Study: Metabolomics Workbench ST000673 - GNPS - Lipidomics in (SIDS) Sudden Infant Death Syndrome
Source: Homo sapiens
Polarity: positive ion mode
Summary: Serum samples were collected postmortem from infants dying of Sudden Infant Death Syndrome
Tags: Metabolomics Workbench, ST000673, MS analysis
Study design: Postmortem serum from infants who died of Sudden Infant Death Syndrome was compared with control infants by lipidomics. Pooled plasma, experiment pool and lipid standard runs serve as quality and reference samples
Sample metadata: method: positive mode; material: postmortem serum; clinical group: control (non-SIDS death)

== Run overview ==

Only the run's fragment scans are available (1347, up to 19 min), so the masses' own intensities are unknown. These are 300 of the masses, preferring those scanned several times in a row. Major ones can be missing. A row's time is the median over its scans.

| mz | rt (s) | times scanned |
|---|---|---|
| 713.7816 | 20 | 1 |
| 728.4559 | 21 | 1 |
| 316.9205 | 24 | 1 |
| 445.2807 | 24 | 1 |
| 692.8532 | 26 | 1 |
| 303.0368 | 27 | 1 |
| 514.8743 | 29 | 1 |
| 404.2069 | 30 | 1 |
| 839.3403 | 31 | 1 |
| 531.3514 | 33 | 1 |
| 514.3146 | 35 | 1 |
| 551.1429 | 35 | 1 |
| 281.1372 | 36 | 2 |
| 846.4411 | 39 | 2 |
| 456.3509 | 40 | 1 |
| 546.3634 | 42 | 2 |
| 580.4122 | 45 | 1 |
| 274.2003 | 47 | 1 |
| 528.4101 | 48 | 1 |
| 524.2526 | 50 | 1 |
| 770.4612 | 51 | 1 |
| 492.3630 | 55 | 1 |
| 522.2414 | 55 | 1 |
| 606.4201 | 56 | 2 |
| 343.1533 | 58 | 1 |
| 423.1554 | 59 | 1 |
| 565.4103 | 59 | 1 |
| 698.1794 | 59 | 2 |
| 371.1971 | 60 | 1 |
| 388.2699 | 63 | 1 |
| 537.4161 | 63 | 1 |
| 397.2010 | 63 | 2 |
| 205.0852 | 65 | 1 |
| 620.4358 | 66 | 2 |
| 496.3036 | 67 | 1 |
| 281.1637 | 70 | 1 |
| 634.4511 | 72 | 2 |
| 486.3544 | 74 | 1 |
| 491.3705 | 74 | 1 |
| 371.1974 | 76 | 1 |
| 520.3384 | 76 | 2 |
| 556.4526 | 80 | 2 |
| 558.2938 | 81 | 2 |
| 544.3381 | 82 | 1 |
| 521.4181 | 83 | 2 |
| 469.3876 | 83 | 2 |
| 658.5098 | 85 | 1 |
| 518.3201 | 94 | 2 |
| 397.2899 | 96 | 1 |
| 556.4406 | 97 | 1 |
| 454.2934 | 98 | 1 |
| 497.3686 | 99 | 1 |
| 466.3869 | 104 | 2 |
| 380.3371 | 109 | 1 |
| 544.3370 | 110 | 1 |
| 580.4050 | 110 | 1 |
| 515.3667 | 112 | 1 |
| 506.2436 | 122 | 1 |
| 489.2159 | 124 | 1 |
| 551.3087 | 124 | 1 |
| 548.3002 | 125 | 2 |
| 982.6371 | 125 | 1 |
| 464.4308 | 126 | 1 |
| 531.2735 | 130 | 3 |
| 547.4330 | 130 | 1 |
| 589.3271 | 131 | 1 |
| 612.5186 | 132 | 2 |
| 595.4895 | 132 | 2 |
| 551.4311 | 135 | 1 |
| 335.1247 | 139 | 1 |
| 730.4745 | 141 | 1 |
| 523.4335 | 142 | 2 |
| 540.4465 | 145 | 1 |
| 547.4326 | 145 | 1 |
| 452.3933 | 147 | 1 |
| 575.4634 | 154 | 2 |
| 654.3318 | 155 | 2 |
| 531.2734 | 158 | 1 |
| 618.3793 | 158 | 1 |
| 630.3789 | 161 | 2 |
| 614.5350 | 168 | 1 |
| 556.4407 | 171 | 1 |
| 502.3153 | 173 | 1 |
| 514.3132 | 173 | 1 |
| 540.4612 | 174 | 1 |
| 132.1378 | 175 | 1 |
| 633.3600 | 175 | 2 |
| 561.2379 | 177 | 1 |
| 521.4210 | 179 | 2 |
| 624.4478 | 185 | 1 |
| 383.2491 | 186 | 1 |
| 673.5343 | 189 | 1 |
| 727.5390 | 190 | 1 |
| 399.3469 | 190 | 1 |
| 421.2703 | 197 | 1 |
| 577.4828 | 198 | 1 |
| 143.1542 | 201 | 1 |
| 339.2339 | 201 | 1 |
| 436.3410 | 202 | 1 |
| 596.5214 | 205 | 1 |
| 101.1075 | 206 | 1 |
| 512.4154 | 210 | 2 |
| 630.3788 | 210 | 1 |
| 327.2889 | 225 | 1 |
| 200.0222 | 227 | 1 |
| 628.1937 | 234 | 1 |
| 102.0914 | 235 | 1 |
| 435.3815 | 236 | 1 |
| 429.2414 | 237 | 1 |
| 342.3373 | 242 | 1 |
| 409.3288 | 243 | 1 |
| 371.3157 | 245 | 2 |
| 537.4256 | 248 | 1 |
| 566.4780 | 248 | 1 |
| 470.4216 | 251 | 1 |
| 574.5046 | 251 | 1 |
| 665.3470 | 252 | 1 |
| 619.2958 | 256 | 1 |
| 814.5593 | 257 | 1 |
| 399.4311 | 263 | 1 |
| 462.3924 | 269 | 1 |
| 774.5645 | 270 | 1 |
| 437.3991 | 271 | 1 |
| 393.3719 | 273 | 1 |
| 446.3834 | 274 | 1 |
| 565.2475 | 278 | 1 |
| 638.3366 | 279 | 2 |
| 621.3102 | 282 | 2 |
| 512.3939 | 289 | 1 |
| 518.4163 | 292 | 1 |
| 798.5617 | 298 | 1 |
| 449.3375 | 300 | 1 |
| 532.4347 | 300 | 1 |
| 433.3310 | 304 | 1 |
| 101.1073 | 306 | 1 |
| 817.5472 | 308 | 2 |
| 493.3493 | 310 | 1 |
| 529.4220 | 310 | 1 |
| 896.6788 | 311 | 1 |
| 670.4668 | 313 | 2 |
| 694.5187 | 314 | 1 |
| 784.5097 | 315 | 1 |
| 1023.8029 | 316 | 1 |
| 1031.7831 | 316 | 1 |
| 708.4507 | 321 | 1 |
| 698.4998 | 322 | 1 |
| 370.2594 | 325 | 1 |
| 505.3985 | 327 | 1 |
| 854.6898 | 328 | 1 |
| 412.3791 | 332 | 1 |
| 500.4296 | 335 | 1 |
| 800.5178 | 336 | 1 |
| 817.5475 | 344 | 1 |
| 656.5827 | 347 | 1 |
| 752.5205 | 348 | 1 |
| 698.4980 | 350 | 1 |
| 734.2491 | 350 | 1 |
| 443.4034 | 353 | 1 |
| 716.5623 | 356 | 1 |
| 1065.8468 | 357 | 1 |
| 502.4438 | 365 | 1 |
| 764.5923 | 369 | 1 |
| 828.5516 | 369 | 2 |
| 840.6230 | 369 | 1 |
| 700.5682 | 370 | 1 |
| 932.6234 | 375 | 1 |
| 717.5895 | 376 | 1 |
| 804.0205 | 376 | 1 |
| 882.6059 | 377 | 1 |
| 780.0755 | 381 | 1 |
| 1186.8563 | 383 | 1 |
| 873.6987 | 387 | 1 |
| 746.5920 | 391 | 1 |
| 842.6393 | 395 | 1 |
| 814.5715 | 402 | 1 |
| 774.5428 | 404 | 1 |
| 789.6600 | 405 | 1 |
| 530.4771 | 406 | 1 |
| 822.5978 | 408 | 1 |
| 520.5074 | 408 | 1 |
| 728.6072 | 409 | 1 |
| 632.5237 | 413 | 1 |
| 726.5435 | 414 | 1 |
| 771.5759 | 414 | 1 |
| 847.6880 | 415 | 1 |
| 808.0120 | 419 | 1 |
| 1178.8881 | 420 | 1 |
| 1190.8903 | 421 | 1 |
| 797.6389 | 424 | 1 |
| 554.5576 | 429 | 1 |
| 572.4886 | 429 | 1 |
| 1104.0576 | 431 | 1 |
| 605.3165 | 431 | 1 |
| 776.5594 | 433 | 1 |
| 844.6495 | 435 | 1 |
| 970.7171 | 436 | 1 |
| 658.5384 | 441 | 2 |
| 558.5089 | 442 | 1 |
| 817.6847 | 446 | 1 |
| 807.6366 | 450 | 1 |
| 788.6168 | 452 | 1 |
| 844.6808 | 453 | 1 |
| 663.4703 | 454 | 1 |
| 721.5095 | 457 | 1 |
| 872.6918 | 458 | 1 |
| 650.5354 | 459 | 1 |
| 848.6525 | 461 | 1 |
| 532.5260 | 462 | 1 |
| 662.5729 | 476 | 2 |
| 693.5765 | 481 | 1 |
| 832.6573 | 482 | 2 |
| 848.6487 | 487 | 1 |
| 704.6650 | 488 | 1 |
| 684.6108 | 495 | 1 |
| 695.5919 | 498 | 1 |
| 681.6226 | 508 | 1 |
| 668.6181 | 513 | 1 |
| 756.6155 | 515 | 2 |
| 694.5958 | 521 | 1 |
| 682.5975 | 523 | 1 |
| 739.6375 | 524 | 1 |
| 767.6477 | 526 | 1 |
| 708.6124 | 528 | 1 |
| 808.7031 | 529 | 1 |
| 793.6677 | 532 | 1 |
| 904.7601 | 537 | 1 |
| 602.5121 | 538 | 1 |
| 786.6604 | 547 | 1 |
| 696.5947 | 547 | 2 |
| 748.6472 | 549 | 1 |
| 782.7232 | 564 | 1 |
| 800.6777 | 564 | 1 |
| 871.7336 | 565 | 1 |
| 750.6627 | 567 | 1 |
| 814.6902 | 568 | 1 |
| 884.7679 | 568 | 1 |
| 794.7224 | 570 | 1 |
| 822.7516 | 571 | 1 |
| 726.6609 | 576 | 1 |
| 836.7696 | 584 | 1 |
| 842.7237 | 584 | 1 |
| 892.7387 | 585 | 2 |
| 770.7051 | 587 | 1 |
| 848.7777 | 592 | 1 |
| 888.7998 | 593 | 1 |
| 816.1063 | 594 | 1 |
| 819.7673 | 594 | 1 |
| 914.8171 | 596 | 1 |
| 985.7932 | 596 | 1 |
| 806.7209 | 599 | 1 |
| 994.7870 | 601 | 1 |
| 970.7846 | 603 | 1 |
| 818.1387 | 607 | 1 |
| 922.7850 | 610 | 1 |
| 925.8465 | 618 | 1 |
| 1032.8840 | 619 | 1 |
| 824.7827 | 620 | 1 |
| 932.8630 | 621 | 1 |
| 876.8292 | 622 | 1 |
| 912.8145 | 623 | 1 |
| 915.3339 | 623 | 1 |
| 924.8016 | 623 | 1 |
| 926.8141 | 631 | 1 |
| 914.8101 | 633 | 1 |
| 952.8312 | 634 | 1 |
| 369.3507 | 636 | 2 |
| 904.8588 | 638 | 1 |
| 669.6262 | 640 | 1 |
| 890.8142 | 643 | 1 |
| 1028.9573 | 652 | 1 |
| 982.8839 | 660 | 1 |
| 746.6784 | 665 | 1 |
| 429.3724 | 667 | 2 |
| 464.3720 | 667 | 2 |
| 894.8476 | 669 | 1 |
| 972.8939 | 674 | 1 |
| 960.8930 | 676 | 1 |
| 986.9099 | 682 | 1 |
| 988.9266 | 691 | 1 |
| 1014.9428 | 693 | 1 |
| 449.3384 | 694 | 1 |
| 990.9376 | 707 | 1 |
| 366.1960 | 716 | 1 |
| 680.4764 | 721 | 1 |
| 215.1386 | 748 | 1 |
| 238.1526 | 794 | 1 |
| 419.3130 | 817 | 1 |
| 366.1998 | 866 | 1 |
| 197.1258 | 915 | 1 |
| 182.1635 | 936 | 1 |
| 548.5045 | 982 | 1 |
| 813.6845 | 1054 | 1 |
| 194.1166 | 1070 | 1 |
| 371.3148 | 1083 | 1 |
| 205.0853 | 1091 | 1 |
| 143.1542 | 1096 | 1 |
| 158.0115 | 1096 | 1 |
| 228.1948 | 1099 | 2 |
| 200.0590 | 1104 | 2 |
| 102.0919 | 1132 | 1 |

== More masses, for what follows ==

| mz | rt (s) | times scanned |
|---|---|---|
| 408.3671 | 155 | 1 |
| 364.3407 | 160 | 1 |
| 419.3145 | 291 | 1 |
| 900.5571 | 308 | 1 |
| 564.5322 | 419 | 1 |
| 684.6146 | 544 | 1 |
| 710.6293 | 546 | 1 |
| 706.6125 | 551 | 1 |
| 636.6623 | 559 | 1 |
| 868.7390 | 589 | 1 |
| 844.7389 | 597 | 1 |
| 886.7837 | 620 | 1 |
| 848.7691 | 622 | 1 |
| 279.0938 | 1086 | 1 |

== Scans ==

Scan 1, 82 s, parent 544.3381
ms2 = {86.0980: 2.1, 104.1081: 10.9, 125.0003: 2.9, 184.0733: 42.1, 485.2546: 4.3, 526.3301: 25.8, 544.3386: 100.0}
Fragments are those of a lysophosphatidylcholine. Mass fits LPC 20:4, C28H50NO7P, as [M+H]+.
Assigned peaks:
- 104.1081 C5H14NO+
- 125.0003 C2H6O4P+
- 184.0733 C5H15NO4P+
- 526.3301 C28H49NO6P+ (loss of H2O)
- 544.3386 precursor

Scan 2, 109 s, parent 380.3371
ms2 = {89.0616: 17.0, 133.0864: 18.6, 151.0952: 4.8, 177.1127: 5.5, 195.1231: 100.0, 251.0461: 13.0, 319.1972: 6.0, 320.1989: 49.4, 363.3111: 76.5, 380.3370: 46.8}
Likely 3,6,9,12-Tetraoxatetracosan-1-ol, CCCCCCCCCCCCOCCOCCOCCOCCO or a close isomer (C20H42O5, [M+NH4]+). (p = 0.76). Class: Organooxygen compounds.
Assigned peaks:
- 195.1231 C8H19O5+ (loss of C12H27N)
- 363.3111 C20H43O5+ (loss of NH3)
- 380.3370 precursor

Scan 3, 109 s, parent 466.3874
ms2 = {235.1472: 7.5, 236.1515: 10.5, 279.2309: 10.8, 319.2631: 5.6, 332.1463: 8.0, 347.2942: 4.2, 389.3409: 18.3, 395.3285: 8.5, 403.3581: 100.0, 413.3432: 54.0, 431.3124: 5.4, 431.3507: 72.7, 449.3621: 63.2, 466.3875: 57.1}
Tentatively the lipid FA 28:4;O2 (C28H48O4, [M+NH4]+). (p = 0.58).
Assigned peaks:
- 235.1472 C18H19+
- 279.2309 C18H31O2+ (loss of C10H21NO2)
- 319.2631 C21H35O2+ (loss of C7H17NO2)
- 347.2942 C23H39O2+ (loss of C5H13NO2)
- 389.3409 C26H45O2+ (loss of C2H7NO2)
- 395.3285 C28H43O+
- 403.3581 C27H47O2+ (loss of CH5NO2)
- 413.3432 C28H45O2+ (loss of 2 H2O + NH3)
- 431.3507 C28H47O3+ (loss of H2O + NH3)
- 449.3621 C28H49O4+ (loss of NH3)
- 466.3875 precursor

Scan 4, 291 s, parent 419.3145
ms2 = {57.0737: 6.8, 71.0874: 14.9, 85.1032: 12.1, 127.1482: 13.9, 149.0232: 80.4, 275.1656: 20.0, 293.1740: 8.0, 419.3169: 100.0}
Likely Diisononyl phthalate, CC(C)CCCCCCOC(=O)c1ccccc1C(=O)OCCCCCCC(C)C or a close isomer (C26H42O4, [M+H]+). (p = 0.88). Class: Benzene and substituted derivatives.
Chance of each structure for C26H42O4 [M+H]+:
- Diisononyl phthalate, CC(C)CCCCCCOC(=O)c1ccccc1C(=O)OCCCCCCC(C)C, p=38%
- Bis(3,5,5-trimethylhexyl) phthalate, CC(CCOC(=O)c1ccccc1C(=O)OCCC(C)CC(C)(C)C)CC(C)(C)C, p=8%
- something else, p=54%
Assigned peaks:
- 127.1482 C9H19+
- 149.0232 C8H5O3+
- 275.1656 C17H23O3+ (loss of C9H20O)
- 293.1740 C17H25O4+ (loss of C9H18)
- 419.3169 precursor

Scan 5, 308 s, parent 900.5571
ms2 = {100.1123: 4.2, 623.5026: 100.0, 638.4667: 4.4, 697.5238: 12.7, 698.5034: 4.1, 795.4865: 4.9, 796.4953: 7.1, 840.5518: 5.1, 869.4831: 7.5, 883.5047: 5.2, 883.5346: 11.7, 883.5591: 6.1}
phosphatidylinositol; PI 38:6; C47H79O13P; [M+NH4]+.
Assigned peaks:
- 100.1123 C6H14N+
- 697.5238 C40H73O9+
- 883.5346 C47H80O13P+ (loss of NH3)

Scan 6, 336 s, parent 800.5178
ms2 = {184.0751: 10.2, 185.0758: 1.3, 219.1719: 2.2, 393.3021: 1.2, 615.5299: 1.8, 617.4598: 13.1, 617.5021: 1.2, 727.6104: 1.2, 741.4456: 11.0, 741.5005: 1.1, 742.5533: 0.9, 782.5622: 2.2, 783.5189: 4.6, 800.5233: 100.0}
Tentatively the lipid PC 36:6 (C44H76NO8P, [M+Na]+). (p = 0.56).
Assigned peaks:
- 184.0751 C12H10NO+
- 219.1719 C13H24NaO+
- 393.3021 C24H41O4+
- 617.4598 C41H61O4+
- 741.4456 C41H67NaO8P+ (loss of C3H9N)
- 783.5189 C44H75NNaO7P+•
- 800.5233 precursor

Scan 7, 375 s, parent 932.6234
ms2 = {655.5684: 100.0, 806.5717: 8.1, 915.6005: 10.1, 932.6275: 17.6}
Likely the lipid PI 40:4 (C49H87O13P, [M+NH4]+). (p = 0.86).
Assigned peaks:
- 655.5684 C43H75O4+
- 915.6005 C49H88O13P+ (loss of NH3)
- 932.6275 precursor

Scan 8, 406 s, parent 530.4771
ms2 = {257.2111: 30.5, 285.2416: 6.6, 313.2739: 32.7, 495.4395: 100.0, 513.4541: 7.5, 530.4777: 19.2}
Fragments are those of a diacylglycerol. Mass fits DG 12:0_16:0, C31H60O5, as [M+NH4]+.
Assigned peaks:
- 257.2111 C15H29O3+
- 285.2416 C17H33O3+
- 313.2739 C19H37O3+
- 495.4395 C31H59O4+ (loss of H2O + NH3)
- 513.4541 C31H61O5+ (loss of NH3)
- 530.4777 precursor

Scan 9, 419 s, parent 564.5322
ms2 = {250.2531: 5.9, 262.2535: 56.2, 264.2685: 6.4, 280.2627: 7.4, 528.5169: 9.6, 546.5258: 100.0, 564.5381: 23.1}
Tentatively the lipid Cer 36:2;O2 (C36H69NO3, [M+H]+). (p = 0.58).
Assigned peaks:
- 250.2531 C17H32N+
- 262.2535 C18H32N+
- 264.2685 C18H34N+
- 280.2627 C18H34NO+
- 528.5169 C36H66NO+ (loss of 2 H2O)
- 546.5258 C36H68NO2+ (loss of H2O)
- 564.5381 precursor

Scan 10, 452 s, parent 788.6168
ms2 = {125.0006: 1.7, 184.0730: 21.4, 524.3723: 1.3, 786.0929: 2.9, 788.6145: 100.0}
Fragments are those of a phosphatidylcholine. Mass fits PC 36:1, C44H86NO8P, as [M+H]+.
Assigned peaks:
- 125.0006 C2H6O4P+
- 184.0730 C5H15NO4P+
- 524.3723 C26H55NO7P+
- 788.6145 precursor

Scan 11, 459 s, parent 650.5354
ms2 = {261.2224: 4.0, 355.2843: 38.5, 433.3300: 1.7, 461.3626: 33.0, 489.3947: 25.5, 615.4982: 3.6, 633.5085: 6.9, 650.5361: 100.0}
triacylglycerol; TG 36:3; C39H68O6; [M+NH4]+.
Assigned peaks:
- 261.2224 C18H29O+
- 355.2843 C21H39O4+
- 433.3300 C27H45O4+
- 461.3626 C29H49O4+ (loss of C10H23NO2)
- 489.3947 C31H53O4+ (loss of C8H19NO2)
- 615.4982 C39H67O5+ (loss of H2O + NH3)
- 633.5085 C39H69O6+ (loss of NH3)
- 650.5361 precursor

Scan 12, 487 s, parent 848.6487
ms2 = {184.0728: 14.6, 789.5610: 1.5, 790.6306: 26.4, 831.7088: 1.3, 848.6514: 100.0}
ether phosphatidylcholine; PC O-42:6; C50H90NO7P; [M+H]+.
Assigned peaks:
- 184.0728 C5H15NO4P+
- 848.6514 precursor

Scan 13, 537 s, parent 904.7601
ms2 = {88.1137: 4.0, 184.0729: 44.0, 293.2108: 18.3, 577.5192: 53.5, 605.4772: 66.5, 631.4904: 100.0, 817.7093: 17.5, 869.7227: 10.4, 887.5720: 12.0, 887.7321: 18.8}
[M+NH4]+ of C55H98O8. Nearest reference: TG 52:4;O2; the fit is partial. Sum composition; the individual chains are not resolved. Compound class: triacylglycerol.
Assigned peaks:
- 293.2108 C18H29O3+
- 577.5192 C37H69O4+
- 605.4772 C37H65O6+
- 631.4904 C39H67O6+
- 887.7321 C55H99O8+ (loss of NH3)

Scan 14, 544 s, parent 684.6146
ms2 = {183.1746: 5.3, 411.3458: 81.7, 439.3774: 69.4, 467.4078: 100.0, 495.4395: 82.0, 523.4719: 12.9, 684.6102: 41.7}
Level 3: TG 38:0 | C41H78O6 | [M+NH4]+.
Assigned peaks:
- 183.1746 C12H23O+
- 411.3458 C25H47O4+
- 439.3774 C27H51O4+
- 467.4078 C29H55O4+
- 495.4395 C31H59O4+ (loss of C10H23NO2)
- 523.4719 C33H63O4+ (loss of C8H19NO2)
- 684.6102 precursor

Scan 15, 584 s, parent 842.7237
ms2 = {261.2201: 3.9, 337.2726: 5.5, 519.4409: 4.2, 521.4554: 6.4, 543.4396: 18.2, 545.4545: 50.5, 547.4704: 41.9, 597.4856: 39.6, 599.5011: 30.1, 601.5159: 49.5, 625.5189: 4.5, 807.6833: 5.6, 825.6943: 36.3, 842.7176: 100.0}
triacylglycerol; TG 50:5; C53H92O6; [M+NH4]+.
Assigned peaks:
- 261.2201 C18H29O+
- 337.2726 C21H37O3+
- 519.4409 C33H59O4+
- 521.4554 C33H61O4+
- 543.4396 C35H59O4+
- 545.4545 C35H61O4+
- 547.4704 C35H63O4+
- 597.4856 C39H65O4+
- 599.5011 C39H67O4+
- 601.5159 C39H69O4+
- 625.5189 C41H69O4+
- 807.6833 C53H91O5+ (loss of H2O + NH3)
- 825.6943 C53H93O6+ (loss of NH3)
- 842.7176 precursor

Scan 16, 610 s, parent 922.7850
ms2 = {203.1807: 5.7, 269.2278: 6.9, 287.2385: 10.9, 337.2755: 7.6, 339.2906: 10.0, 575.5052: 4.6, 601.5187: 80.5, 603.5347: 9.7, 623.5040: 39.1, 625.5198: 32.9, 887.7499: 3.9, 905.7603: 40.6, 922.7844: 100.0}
triacylglycerol; TG 56:7; C59H100O6; [M+NH4]+.
Assigned peaks:
- 203.1807 C15H23+
- 269.2278 C20H29+
- 287.2385 C20H31O+
- 337.2755 C21H37O3+
- 339.2906 C21H39O3+
- 575.5052 C37H67O4+
- 601.5187 C39H69O4+
- 603.5347 C39H71O4+
- 623.5040 C41H67O4+
- 625.5198 C41H69O4+
- 887.7499 C59H99O5+ (loss of H2O + NH3)
- 905.7603 C59H101O6+ (loss of NH3)
- 922.7844 precursor

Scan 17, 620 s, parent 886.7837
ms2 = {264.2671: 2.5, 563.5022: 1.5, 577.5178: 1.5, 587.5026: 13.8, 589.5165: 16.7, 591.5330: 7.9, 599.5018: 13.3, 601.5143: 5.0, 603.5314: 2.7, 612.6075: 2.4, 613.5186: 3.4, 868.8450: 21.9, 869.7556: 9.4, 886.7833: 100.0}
Level 3: TG 53:4 | C56H100O6 | [M+NH4]+.
Assigned peaks:
- 264.2671 C18H34N+
- 563.5022 C36H67O4+
- 577.5178 C37H69O4+
- 587.5026 C38H67O4+
- 589.5165 C38H69O4+
- 591.5330 C38H71O4+
- 599.5018 C39H67O4+
- 603.5314 C39H71O4+
- 612.6075 C42H78NO+
- 613.5186 C40H69O4+
- 869.7556 C56H101O6+ (loss of NH3)
- 886.7833 precursor

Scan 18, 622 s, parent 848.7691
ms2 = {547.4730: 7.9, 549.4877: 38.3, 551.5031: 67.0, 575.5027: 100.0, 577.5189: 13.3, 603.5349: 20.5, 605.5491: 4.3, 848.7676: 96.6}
Level 3: TG 50:2 | C53H98O6 | [M+NH4]+.
Assigned peaks:
- 547.4730 C35H63O4+
- 549.4877 C35H65O4+
- 551.5031 C35H67O4+
- 575.5027 C37H67O4+
- 577.5189 C37H69O4+
- 603.5349 C39H71O4+
- 605.5491 C39H73O4+
- 848.7676 precursor

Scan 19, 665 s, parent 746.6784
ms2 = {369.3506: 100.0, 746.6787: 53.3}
[M+NH4]+ of CE 24:4, C51H84O2 (rule-based lipid annotation).
Assigned peaks:
- 369.3506 C27H45+
- 746.6787 precursor

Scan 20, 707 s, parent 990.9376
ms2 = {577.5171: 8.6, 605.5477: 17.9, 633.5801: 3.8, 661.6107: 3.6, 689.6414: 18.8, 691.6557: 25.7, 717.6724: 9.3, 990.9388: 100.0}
Lipid: TG 60:1 (C63H120O6, [M+NH4]+).
Assigned peaks:
- 577.5171 C37H69O4+
- 605.5477 C39H73O4+
- 633.5801 C41H77O4+
- 661.6107 C43H81O4+
- 689.6414 C45H85O4+
- 717.6724 C47H89O4+
- 990.9388 precursor

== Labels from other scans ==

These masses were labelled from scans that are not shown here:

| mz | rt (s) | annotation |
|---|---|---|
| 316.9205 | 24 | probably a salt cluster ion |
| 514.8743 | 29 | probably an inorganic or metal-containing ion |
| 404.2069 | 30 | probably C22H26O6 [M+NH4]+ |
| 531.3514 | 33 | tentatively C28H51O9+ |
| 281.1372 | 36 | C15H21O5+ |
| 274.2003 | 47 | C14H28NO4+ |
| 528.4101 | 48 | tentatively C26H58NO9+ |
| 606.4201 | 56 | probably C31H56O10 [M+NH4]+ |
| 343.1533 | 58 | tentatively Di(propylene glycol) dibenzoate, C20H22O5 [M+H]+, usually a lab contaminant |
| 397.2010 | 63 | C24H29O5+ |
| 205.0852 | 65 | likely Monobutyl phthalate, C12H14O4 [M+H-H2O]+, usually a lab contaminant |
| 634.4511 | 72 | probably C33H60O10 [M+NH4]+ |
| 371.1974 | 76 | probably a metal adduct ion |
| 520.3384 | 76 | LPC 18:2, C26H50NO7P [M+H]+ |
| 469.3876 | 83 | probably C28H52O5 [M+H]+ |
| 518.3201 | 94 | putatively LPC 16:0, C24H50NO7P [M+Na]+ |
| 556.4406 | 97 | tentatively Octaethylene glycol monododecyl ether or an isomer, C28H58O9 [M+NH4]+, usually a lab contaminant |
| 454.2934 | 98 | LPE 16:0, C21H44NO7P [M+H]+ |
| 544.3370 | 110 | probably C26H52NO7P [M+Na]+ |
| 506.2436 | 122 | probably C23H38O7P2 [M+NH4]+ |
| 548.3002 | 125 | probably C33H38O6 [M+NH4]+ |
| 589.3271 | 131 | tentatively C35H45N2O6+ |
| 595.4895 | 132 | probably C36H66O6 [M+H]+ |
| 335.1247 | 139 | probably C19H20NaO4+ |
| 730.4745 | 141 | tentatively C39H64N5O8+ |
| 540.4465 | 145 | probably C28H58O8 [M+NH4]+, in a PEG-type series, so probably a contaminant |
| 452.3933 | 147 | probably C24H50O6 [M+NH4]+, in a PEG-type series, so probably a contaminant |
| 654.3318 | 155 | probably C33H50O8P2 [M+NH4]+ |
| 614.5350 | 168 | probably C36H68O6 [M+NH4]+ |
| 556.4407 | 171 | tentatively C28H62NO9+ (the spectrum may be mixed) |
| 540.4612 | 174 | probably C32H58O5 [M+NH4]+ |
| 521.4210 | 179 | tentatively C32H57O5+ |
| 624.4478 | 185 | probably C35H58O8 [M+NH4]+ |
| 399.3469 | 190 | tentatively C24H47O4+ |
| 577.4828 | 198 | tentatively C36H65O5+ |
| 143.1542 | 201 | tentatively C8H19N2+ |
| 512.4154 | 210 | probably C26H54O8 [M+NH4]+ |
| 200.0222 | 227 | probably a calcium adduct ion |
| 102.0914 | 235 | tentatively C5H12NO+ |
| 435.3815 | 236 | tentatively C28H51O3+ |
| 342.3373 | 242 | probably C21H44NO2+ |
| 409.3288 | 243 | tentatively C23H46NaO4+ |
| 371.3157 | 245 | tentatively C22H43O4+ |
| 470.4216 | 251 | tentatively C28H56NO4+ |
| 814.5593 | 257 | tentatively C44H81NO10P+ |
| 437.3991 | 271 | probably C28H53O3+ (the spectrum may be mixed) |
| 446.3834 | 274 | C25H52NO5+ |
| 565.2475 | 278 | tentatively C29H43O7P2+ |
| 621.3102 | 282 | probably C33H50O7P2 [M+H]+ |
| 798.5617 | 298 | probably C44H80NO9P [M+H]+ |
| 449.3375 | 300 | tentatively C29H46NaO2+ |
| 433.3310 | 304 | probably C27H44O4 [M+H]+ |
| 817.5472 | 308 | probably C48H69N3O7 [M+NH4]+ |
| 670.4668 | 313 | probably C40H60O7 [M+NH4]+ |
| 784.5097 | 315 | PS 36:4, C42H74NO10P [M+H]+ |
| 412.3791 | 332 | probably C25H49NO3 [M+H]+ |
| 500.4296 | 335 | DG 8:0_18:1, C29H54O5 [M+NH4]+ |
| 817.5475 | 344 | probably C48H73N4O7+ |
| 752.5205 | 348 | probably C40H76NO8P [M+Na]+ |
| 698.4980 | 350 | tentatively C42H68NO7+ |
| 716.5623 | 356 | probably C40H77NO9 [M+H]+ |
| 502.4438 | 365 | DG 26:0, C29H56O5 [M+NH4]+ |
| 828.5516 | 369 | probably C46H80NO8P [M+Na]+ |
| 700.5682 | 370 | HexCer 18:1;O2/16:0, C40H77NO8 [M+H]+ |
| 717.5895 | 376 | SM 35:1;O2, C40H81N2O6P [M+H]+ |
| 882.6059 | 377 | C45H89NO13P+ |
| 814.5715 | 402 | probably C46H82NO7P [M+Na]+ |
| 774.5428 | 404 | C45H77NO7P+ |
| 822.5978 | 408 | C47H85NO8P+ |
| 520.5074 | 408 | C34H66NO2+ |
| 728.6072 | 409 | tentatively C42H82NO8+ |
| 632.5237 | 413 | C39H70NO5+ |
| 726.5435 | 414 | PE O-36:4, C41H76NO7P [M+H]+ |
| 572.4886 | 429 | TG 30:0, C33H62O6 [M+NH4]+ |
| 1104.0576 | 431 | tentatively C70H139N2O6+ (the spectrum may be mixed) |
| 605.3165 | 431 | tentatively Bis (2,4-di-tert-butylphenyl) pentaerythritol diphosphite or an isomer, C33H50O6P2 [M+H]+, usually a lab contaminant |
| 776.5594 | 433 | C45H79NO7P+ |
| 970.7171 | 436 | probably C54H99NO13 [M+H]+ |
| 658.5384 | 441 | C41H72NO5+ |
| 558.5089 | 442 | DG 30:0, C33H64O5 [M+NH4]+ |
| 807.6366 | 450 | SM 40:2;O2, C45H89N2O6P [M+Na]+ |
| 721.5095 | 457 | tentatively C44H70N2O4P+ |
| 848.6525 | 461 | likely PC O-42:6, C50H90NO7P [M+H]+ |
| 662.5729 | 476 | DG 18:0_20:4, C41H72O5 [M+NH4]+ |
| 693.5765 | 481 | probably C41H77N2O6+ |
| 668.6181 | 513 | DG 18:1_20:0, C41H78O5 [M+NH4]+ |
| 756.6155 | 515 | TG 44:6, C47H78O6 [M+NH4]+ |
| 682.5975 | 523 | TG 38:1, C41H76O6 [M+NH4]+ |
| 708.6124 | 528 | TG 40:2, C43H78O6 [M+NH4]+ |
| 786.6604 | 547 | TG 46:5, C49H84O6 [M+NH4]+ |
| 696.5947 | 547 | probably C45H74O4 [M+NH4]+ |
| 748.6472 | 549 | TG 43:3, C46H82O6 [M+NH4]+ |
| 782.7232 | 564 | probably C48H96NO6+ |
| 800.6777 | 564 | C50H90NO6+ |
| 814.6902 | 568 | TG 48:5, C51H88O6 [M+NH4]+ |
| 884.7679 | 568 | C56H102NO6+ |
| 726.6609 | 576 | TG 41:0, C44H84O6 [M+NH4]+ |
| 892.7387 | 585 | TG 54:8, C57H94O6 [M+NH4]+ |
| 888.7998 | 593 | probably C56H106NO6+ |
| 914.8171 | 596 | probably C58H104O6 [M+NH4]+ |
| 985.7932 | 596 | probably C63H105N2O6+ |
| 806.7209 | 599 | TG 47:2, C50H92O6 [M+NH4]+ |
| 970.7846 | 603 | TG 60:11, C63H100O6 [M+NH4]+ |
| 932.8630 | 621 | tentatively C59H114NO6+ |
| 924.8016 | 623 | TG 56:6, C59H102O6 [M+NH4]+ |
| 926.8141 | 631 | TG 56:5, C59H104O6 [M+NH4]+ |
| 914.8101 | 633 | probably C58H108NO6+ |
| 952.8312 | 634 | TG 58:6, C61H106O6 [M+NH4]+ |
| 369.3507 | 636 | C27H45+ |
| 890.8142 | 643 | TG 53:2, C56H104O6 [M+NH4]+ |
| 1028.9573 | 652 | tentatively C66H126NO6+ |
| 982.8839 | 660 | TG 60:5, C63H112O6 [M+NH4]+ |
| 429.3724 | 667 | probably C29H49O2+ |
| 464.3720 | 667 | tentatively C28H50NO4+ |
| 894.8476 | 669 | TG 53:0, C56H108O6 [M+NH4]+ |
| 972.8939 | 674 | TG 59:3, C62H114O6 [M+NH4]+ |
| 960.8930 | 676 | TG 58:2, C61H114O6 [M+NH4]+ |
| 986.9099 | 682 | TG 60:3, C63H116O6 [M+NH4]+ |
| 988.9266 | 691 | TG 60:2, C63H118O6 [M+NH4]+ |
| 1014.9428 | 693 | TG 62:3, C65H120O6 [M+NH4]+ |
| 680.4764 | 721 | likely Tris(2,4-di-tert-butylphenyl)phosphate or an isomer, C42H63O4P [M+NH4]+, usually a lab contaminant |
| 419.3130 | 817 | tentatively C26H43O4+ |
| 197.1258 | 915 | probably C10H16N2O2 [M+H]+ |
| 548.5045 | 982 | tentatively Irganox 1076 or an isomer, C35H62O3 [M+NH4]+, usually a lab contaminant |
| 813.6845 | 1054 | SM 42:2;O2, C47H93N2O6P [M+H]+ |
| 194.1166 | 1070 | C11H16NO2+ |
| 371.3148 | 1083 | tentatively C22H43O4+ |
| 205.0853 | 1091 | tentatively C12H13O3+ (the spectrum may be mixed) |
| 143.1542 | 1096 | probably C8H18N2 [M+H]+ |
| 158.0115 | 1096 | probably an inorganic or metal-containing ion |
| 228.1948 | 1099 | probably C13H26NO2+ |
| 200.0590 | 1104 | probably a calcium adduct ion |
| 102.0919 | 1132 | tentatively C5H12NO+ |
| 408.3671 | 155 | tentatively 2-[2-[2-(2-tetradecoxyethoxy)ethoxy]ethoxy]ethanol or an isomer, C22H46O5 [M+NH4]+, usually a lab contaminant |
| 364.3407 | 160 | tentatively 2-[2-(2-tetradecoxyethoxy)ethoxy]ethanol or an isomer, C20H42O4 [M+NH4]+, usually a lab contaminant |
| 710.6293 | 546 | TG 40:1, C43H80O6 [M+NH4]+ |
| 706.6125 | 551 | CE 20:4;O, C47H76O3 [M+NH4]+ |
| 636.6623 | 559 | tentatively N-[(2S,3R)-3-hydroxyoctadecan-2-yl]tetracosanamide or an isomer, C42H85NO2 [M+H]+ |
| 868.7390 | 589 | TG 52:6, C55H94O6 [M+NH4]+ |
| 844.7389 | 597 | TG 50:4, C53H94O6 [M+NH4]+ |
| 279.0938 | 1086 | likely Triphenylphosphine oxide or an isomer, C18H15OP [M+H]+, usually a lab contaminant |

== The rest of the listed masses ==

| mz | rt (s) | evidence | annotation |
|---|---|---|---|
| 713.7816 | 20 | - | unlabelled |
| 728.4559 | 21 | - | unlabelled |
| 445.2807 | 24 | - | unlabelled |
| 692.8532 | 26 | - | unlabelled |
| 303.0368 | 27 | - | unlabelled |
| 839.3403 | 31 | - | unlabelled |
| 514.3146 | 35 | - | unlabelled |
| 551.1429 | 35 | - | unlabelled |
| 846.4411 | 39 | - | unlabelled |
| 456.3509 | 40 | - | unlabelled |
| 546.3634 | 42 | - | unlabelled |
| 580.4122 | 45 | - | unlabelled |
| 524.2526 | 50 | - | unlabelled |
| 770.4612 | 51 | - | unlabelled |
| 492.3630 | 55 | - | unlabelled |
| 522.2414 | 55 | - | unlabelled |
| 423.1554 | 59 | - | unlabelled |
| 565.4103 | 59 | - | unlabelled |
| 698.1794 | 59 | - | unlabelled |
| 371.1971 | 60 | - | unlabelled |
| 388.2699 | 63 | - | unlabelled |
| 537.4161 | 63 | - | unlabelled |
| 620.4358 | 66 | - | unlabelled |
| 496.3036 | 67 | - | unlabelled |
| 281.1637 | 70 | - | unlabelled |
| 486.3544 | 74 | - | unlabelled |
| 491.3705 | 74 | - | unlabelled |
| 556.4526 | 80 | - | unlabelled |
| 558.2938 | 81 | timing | probably [M+K]+ of the molecule that gives 520.3384 (LPC 18:2) |
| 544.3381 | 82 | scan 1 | LPC 20:4, C28H50NO7P [M+H]+ |
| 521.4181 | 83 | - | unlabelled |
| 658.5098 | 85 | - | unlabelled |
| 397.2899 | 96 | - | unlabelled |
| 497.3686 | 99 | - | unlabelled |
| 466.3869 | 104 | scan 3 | tentatively FA 28:4;O2, C28H48O4 [M+NH4]+ |
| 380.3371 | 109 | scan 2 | likely 3,6,9,12-Tetraoxatetracosan-1-ol or an isomer, C20H42O5 [M+NH4]+, usually a lab contaminant |
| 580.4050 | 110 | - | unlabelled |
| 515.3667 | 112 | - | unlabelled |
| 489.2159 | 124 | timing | probably [M+H]+ of the molecule that gives 506.2436 (C23H38O7P2) |
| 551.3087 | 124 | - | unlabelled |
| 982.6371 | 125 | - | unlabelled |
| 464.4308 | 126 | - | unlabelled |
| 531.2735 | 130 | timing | probably [M+H]+ of the molecule that gives 548.3002 (C33H38O6) |
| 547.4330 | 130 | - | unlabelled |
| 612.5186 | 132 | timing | probably [M+NH4]+ of the molecule that gives 595.4895 (C36H66O6) |
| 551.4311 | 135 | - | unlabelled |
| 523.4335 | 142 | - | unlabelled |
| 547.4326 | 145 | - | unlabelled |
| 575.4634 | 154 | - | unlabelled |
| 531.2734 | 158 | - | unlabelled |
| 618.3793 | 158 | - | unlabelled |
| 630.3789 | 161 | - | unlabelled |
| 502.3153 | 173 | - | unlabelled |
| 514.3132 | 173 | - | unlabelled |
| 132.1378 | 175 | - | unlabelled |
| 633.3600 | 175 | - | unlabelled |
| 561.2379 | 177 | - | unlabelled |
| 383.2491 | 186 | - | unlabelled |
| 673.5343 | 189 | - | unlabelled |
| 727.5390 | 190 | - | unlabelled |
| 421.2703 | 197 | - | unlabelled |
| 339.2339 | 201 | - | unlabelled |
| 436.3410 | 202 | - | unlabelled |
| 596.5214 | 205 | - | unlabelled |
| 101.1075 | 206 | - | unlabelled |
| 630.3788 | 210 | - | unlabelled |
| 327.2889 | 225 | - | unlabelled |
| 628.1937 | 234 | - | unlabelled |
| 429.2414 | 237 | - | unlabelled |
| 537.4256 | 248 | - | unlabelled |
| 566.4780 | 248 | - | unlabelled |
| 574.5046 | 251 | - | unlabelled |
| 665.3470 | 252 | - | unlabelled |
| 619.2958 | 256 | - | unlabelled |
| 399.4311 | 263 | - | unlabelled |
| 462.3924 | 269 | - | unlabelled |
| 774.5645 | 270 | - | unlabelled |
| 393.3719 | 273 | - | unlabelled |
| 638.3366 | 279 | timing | probably [M+NH4]+ of the molecule that gives 621.3102 (C33H50O7P2) |
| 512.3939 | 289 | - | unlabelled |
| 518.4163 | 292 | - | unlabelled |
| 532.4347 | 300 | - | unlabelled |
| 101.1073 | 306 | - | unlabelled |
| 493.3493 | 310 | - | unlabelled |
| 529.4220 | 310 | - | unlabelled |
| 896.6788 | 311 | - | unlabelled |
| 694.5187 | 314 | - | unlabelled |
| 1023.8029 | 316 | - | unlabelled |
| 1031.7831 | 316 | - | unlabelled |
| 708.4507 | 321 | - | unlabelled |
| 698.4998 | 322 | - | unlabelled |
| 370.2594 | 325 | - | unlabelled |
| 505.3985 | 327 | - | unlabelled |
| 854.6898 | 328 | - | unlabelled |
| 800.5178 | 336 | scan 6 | tentatively PC 36:6, C44H76NO8P [M+Na]+ |
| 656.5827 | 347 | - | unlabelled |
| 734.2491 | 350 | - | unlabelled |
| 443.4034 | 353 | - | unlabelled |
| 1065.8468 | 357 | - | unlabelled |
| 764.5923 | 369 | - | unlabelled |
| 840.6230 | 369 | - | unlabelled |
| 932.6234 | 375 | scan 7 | likely PI 40:4, C49H87O13P [M+NH4]+ |
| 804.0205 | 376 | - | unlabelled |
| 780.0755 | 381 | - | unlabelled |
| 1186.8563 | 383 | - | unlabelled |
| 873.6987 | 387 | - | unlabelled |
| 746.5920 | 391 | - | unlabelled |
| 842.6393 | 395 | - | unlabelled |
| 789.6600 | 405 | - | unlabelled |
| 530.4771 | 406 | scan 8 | DG 12:0_16:0, C31H60O5 [M+NH4]+ |
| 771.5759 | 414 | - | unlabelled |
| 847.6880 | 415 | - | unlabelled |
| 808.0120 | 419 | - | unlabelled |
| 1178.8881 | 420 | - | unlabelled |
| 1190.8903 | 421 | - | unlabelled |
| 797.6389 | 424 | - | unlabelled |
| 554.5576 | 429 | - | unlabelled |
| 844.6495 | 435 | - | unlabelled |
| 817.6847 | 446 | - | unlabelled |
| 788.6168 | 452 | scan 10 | PC 36:1, C44H86NO8P [M+H]+ |
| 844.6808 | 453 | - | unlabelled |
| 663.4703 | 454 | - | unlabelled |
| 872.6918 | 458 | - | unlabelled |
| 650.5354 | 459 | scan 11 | TG 36:3, C39H68O6 [M+NH4]+ |
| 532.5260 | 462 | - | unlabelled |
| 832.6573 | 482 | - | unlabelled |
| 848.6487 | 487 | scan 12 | PC O-42:6, C50H90NO7P [M+H]+ |
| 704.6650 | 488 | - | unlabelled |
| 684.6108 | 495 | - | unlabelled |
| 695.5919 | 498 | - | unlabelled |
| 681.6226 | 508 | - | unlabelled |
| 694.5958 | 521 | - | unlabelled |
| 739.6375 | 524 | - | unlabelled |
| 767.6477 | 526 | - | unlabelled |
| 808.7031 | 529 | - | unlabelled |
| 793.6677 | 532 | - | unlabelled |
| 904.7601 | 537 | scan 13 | tentatively TG 52:4;O2 or an isomer, C55H98O8 [M+NH4]+ |
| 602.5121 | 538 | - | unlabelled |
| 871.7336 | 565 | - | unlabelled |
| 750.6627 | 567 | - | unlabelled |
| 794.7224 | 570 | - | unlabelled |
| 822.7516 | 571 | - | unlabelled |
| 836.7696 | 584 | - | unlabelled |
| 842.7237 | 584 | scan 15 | TG 50:5, C53H92O6 [M+NH4]+ |
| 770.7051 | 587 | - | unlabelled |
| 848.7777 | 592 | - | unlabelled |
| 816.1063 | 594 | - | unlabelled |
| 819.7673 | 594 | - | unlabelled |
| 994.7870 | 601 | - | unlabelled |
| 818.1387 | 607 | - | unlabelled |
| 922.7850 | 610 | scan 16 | TG 56:7, C59H100O6 [M+NH4]+ |
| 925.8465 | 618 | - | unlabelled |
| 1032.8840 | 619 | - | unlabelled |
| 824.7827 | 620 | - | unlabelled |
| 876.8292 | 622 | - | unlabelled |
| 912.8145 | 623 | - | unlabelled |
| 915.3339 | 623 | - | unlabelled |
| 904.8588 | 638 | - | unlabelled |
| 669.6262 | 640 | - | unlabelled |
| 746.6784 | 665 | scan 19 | CE 24:4, C51H84O2 [M+NH4]+ |
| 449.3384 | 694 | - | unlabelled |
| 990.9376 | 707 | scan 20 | TG 60:1, C63H120O6 [M+NH4]+ |
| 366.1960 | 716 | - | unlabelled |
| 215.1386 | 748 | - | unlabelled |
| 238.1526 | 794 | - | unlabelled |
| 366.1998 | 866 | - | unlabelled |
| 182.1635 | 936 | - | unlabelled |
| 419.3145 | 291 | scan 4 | likely Diisononyl phthalate or an isomer, C26H42O4 [M+H]+, usually a lab contaminant |
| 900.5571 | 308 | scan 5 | PI 38:6, C47H79O13P [M+NH4]+ |
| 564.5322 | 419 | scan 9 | tentatively Cer 36:2;O2, C36H69NO3 [M+H]+ |
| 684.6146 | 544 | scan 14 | TG 38:0, C41H78O6 [M+NH4]+ |
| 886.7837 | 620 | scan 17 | TG 53:4, C56H100O6 [M+NH4]+ |
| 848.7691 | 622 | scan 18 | TG 50:2, C53H98O6 [M+NH4]+ |

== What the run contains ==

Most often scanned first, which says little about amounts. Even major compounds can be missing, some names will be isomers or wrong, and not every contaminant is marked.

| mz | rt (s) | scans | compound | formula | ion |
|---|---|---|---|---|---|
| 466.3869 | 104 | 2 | tentatively FA 28:4;O2 | C28H48O4 | [M+NH4]+ |
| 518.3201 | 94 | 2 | putatively LPC 16:0 | C24H50NO7P | [M+Na]+ |
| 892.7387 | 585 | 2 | TG 54:8 | C57H94O6 | [M+NH4]+ |
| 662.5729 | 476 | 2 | DG 18:0_20:4 | C41H72O5 | [M+NH4]+ |
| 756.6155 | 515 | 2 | TG 44:6 | C47H78O6 | [M+NH4]+ |
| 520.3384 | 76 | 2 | LPC 18:2 | C26H50NO7P | [M+H]+ |
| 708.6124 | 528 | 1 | TG 40:2 | C43H78O6 | [M+NH4]+ |
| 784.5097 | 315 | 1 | PS 36:4 | C42H74NO10P | [M+H]+ |
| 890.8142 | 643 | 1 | TG 53:2 | C56H104O6 | [M+NH4]+ |
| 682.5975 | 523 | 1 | TG 38:1 | C41H76O6 | [M+NH4]+ |
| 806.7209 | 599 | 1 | TG 47:2 | C50H92O6 | [M+NH4]+ |
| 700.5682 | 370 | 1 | HexCer 18:1;O2/16:0 | C40H77NO8 | [M+H]+ |
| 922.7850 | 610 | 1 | TG 56:7 | C59H100O6 | [M+NH4]+ |
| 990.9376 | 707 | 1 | TG 60:1 | C63H120O6 | [M+NH4]+ |
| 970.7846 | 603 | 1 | TG 60:11 | C63H100O6 | [M+NH4]+ |
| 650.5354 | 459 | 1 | TG 36:3 | C39H68O6 | [M+NH4]+ |
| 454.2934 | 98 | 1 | LPE 16:0 | C21H44NO7P | [M+H]+ |
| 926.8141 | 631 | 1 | TG 56:5 | C59H104O6 | [M+NH4]+ |
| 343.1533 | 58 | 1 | tentatively Di(propylene glycol) dibenzoate, usually a lab contaminant | C20H22O5 | [M+H]+ |
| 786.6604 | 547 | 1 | TG 46:5 | C49H84O6 | [M+NH4]+ |
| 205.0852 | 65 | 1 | likely Monobutyl phthalate, usually a lab contaminant | C12H14O4 | [M+H-H2O]+ |
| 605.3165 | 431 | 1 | tentatively Bis (2,4-di-tert-butylphenyl) pentaerythritol diphosphite or an isomer, usually a lab contaminant | C33H50O6P2 | [M+H]+ |
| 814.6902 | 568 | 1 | TG 48:5 | C51H88O6 | [M+NH4]+ |
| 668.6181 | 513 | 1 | DG 18:1_20:0 | C41H78O5 | [M+NH4]+ |
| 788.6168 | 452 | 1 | PC 36:1 | C44H86NO8P | [M+H]+ |
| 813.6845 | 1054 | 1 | SM 42:2;O2 | C47H93N2O6P | [M+H]+ |
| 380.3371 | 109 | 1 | likely 3,6,9,12-Tetraoxatetracosan-1-ol or an isomer, usually a lab contaminant | C20H42O5 | [M+NH4]+ |
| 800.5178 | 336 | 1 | tentatively PC 36:6 | C44H76NO8P | [M+Na]+ |
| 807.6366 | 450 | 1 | SM 40:2;O2 | C45H89N2O6P | [M+Na]+ |
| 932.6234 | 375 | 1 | likely PI 40:4 | C49H87O13P | [M+NH4]+ |
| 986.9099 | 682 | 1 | TG 60:3 | C63H116O6 | [M+NH4]+ |
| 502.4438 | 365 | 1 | DG 26:0 | C29H56O5 | [M+NH4]+ |
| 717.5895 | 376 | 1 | SM 35:1;O2 | C40H81N2O6P | [M+H]+ |
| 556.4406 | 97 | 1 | tentatively Octaethylene glycol monododecyl ether or an isomer, usually a lab contaminant | C28H58O9 | [M+NH4]+ |
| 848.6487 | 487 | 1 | PC O-42:6 | C50H90NO7P | [M+H]+ |
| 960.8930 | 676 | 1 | TG 58:2 | C61H114O6 | [M+NH4]+ |
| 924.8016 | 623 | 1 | TG 56:6 | C59H102O6 | [M+NH4]+ |
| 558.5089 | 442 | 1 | DG 30:0 | C33H64O5 | [M+NH4]+ |
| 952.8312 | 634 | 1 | TG 58:6 | C61H106O6 | [M+NH4]+ |
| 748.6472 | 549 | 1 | TG 43:3 | C46H82O6 | [M+NH4]+ |
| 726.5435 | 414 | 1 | PE O-36:4 | C41H76NO7P | [M+H]+ |
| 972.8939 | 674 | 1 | TG 59:3 | C62H114O6 | [M+NH4]+ |
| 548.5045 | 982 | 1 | tentatively Irganox 1076 or an isomer, usually a lab contaminant | C35H62O3 | [M+NH4]+ |
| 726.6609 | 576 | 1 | TG 41:0 | C44H84O6 | [M+NH4]+ |
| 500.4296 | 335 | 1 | DG 8:0_18:1 | C29H54O5 | [M+NH4]+ |
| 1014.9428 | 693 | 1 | TG 62:3 | C65H120O6 | [M+NH4]+ |
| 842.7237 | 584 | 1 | TG 50:5 | C53H92O6 | [M+NH4]+ |
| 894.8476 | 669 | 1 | TG 53:0 | C56H108O6 | [M+NH4]+ |
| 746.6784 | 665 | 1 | CE 24:4 | C51H84O2 | [M+NH4]+ |
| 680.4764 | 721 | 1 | likely Tris(2,4-di-tert-butylphenyl)phosphate or an isomer, usually a lab contaminant | C42H63O4P | [M+NH4]+ |
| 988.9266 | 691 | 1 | TG 60:2 | C63H118O6 | [M+NH4]+ |
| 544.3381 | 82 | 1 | LPC 20:4 | C28H50NO7P | [M+H]+ |
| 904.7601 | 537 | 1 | tentatively TG 52:4;O2 or an isomer | C55H98O8 | [M+NH4]+ |
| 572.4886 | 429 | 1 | TG 30:0 | C33H62O6 | [M+NH4]+ |
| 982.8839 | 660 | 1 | TG 60:5 | C63H112O6 | [M+NH4]+ |
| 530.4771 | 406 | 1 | DG 12:0_16:0 | C31H60O5 | [M+NH4]+ |
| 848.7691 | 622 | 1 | TG 50:2 | C53H98O6 | [M+NH4]+ |
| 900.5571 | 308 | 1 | PI 38:6 | C47H79O13P | [M+NH4]+ |
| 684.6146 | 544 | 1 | TG 38:0 | C41H78O6 | [M+NH4]+ |
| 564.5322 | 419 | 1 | tentatively Cer 36:2;O2 | C36H69NO3 | [M+H]+ |
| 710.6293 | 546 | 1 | TG 40:1 | C43H80O6 | [M+NH4]+ |
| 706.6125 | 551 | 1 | CE 20:4;O | C47H76O3 | [M+NH4]+ |
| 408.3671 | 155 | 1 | tentatively 2-[2-[2-(2-tetradecoxyethoxy)ethoxy]ethoxy]ethanol or an isomer, usually a lab contaminant | C22H46O5 | [M+NH4]+ |
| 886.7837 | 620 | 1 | TG 53:4 | C56H100O6 | [M+NH4]+ |
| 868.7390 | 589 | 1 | TG 52:6 | C55H94O6 | [M+NH4]+ |
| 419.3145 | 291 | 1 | likely Diisononyl phthalate or an isomer, usually a lab contaminant | C26H42O4 | [M+H]+ |
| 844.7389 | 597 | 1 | TG 50:4 | C53H94O6 | [M+NH4]+ |
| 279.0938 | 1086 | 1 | likely Triphenylphosphine oxide or an isomer, usually a lab contaminant | C18H15OP | [M+H]+ |
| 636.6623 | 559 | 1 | tentatively N-[(2S,3R)-3-hydroxyoctadecan-2-yl]tetracosanamide or an isomer | C42H85NO2 | [M+H]+ |
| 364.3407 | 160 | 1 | tentatively 2-[2-(2-tetradecoxyethoxy)ethoxy]ethanol or an isomer, usually a lab contaminant | C20H42O4 | [M+NH4]+ |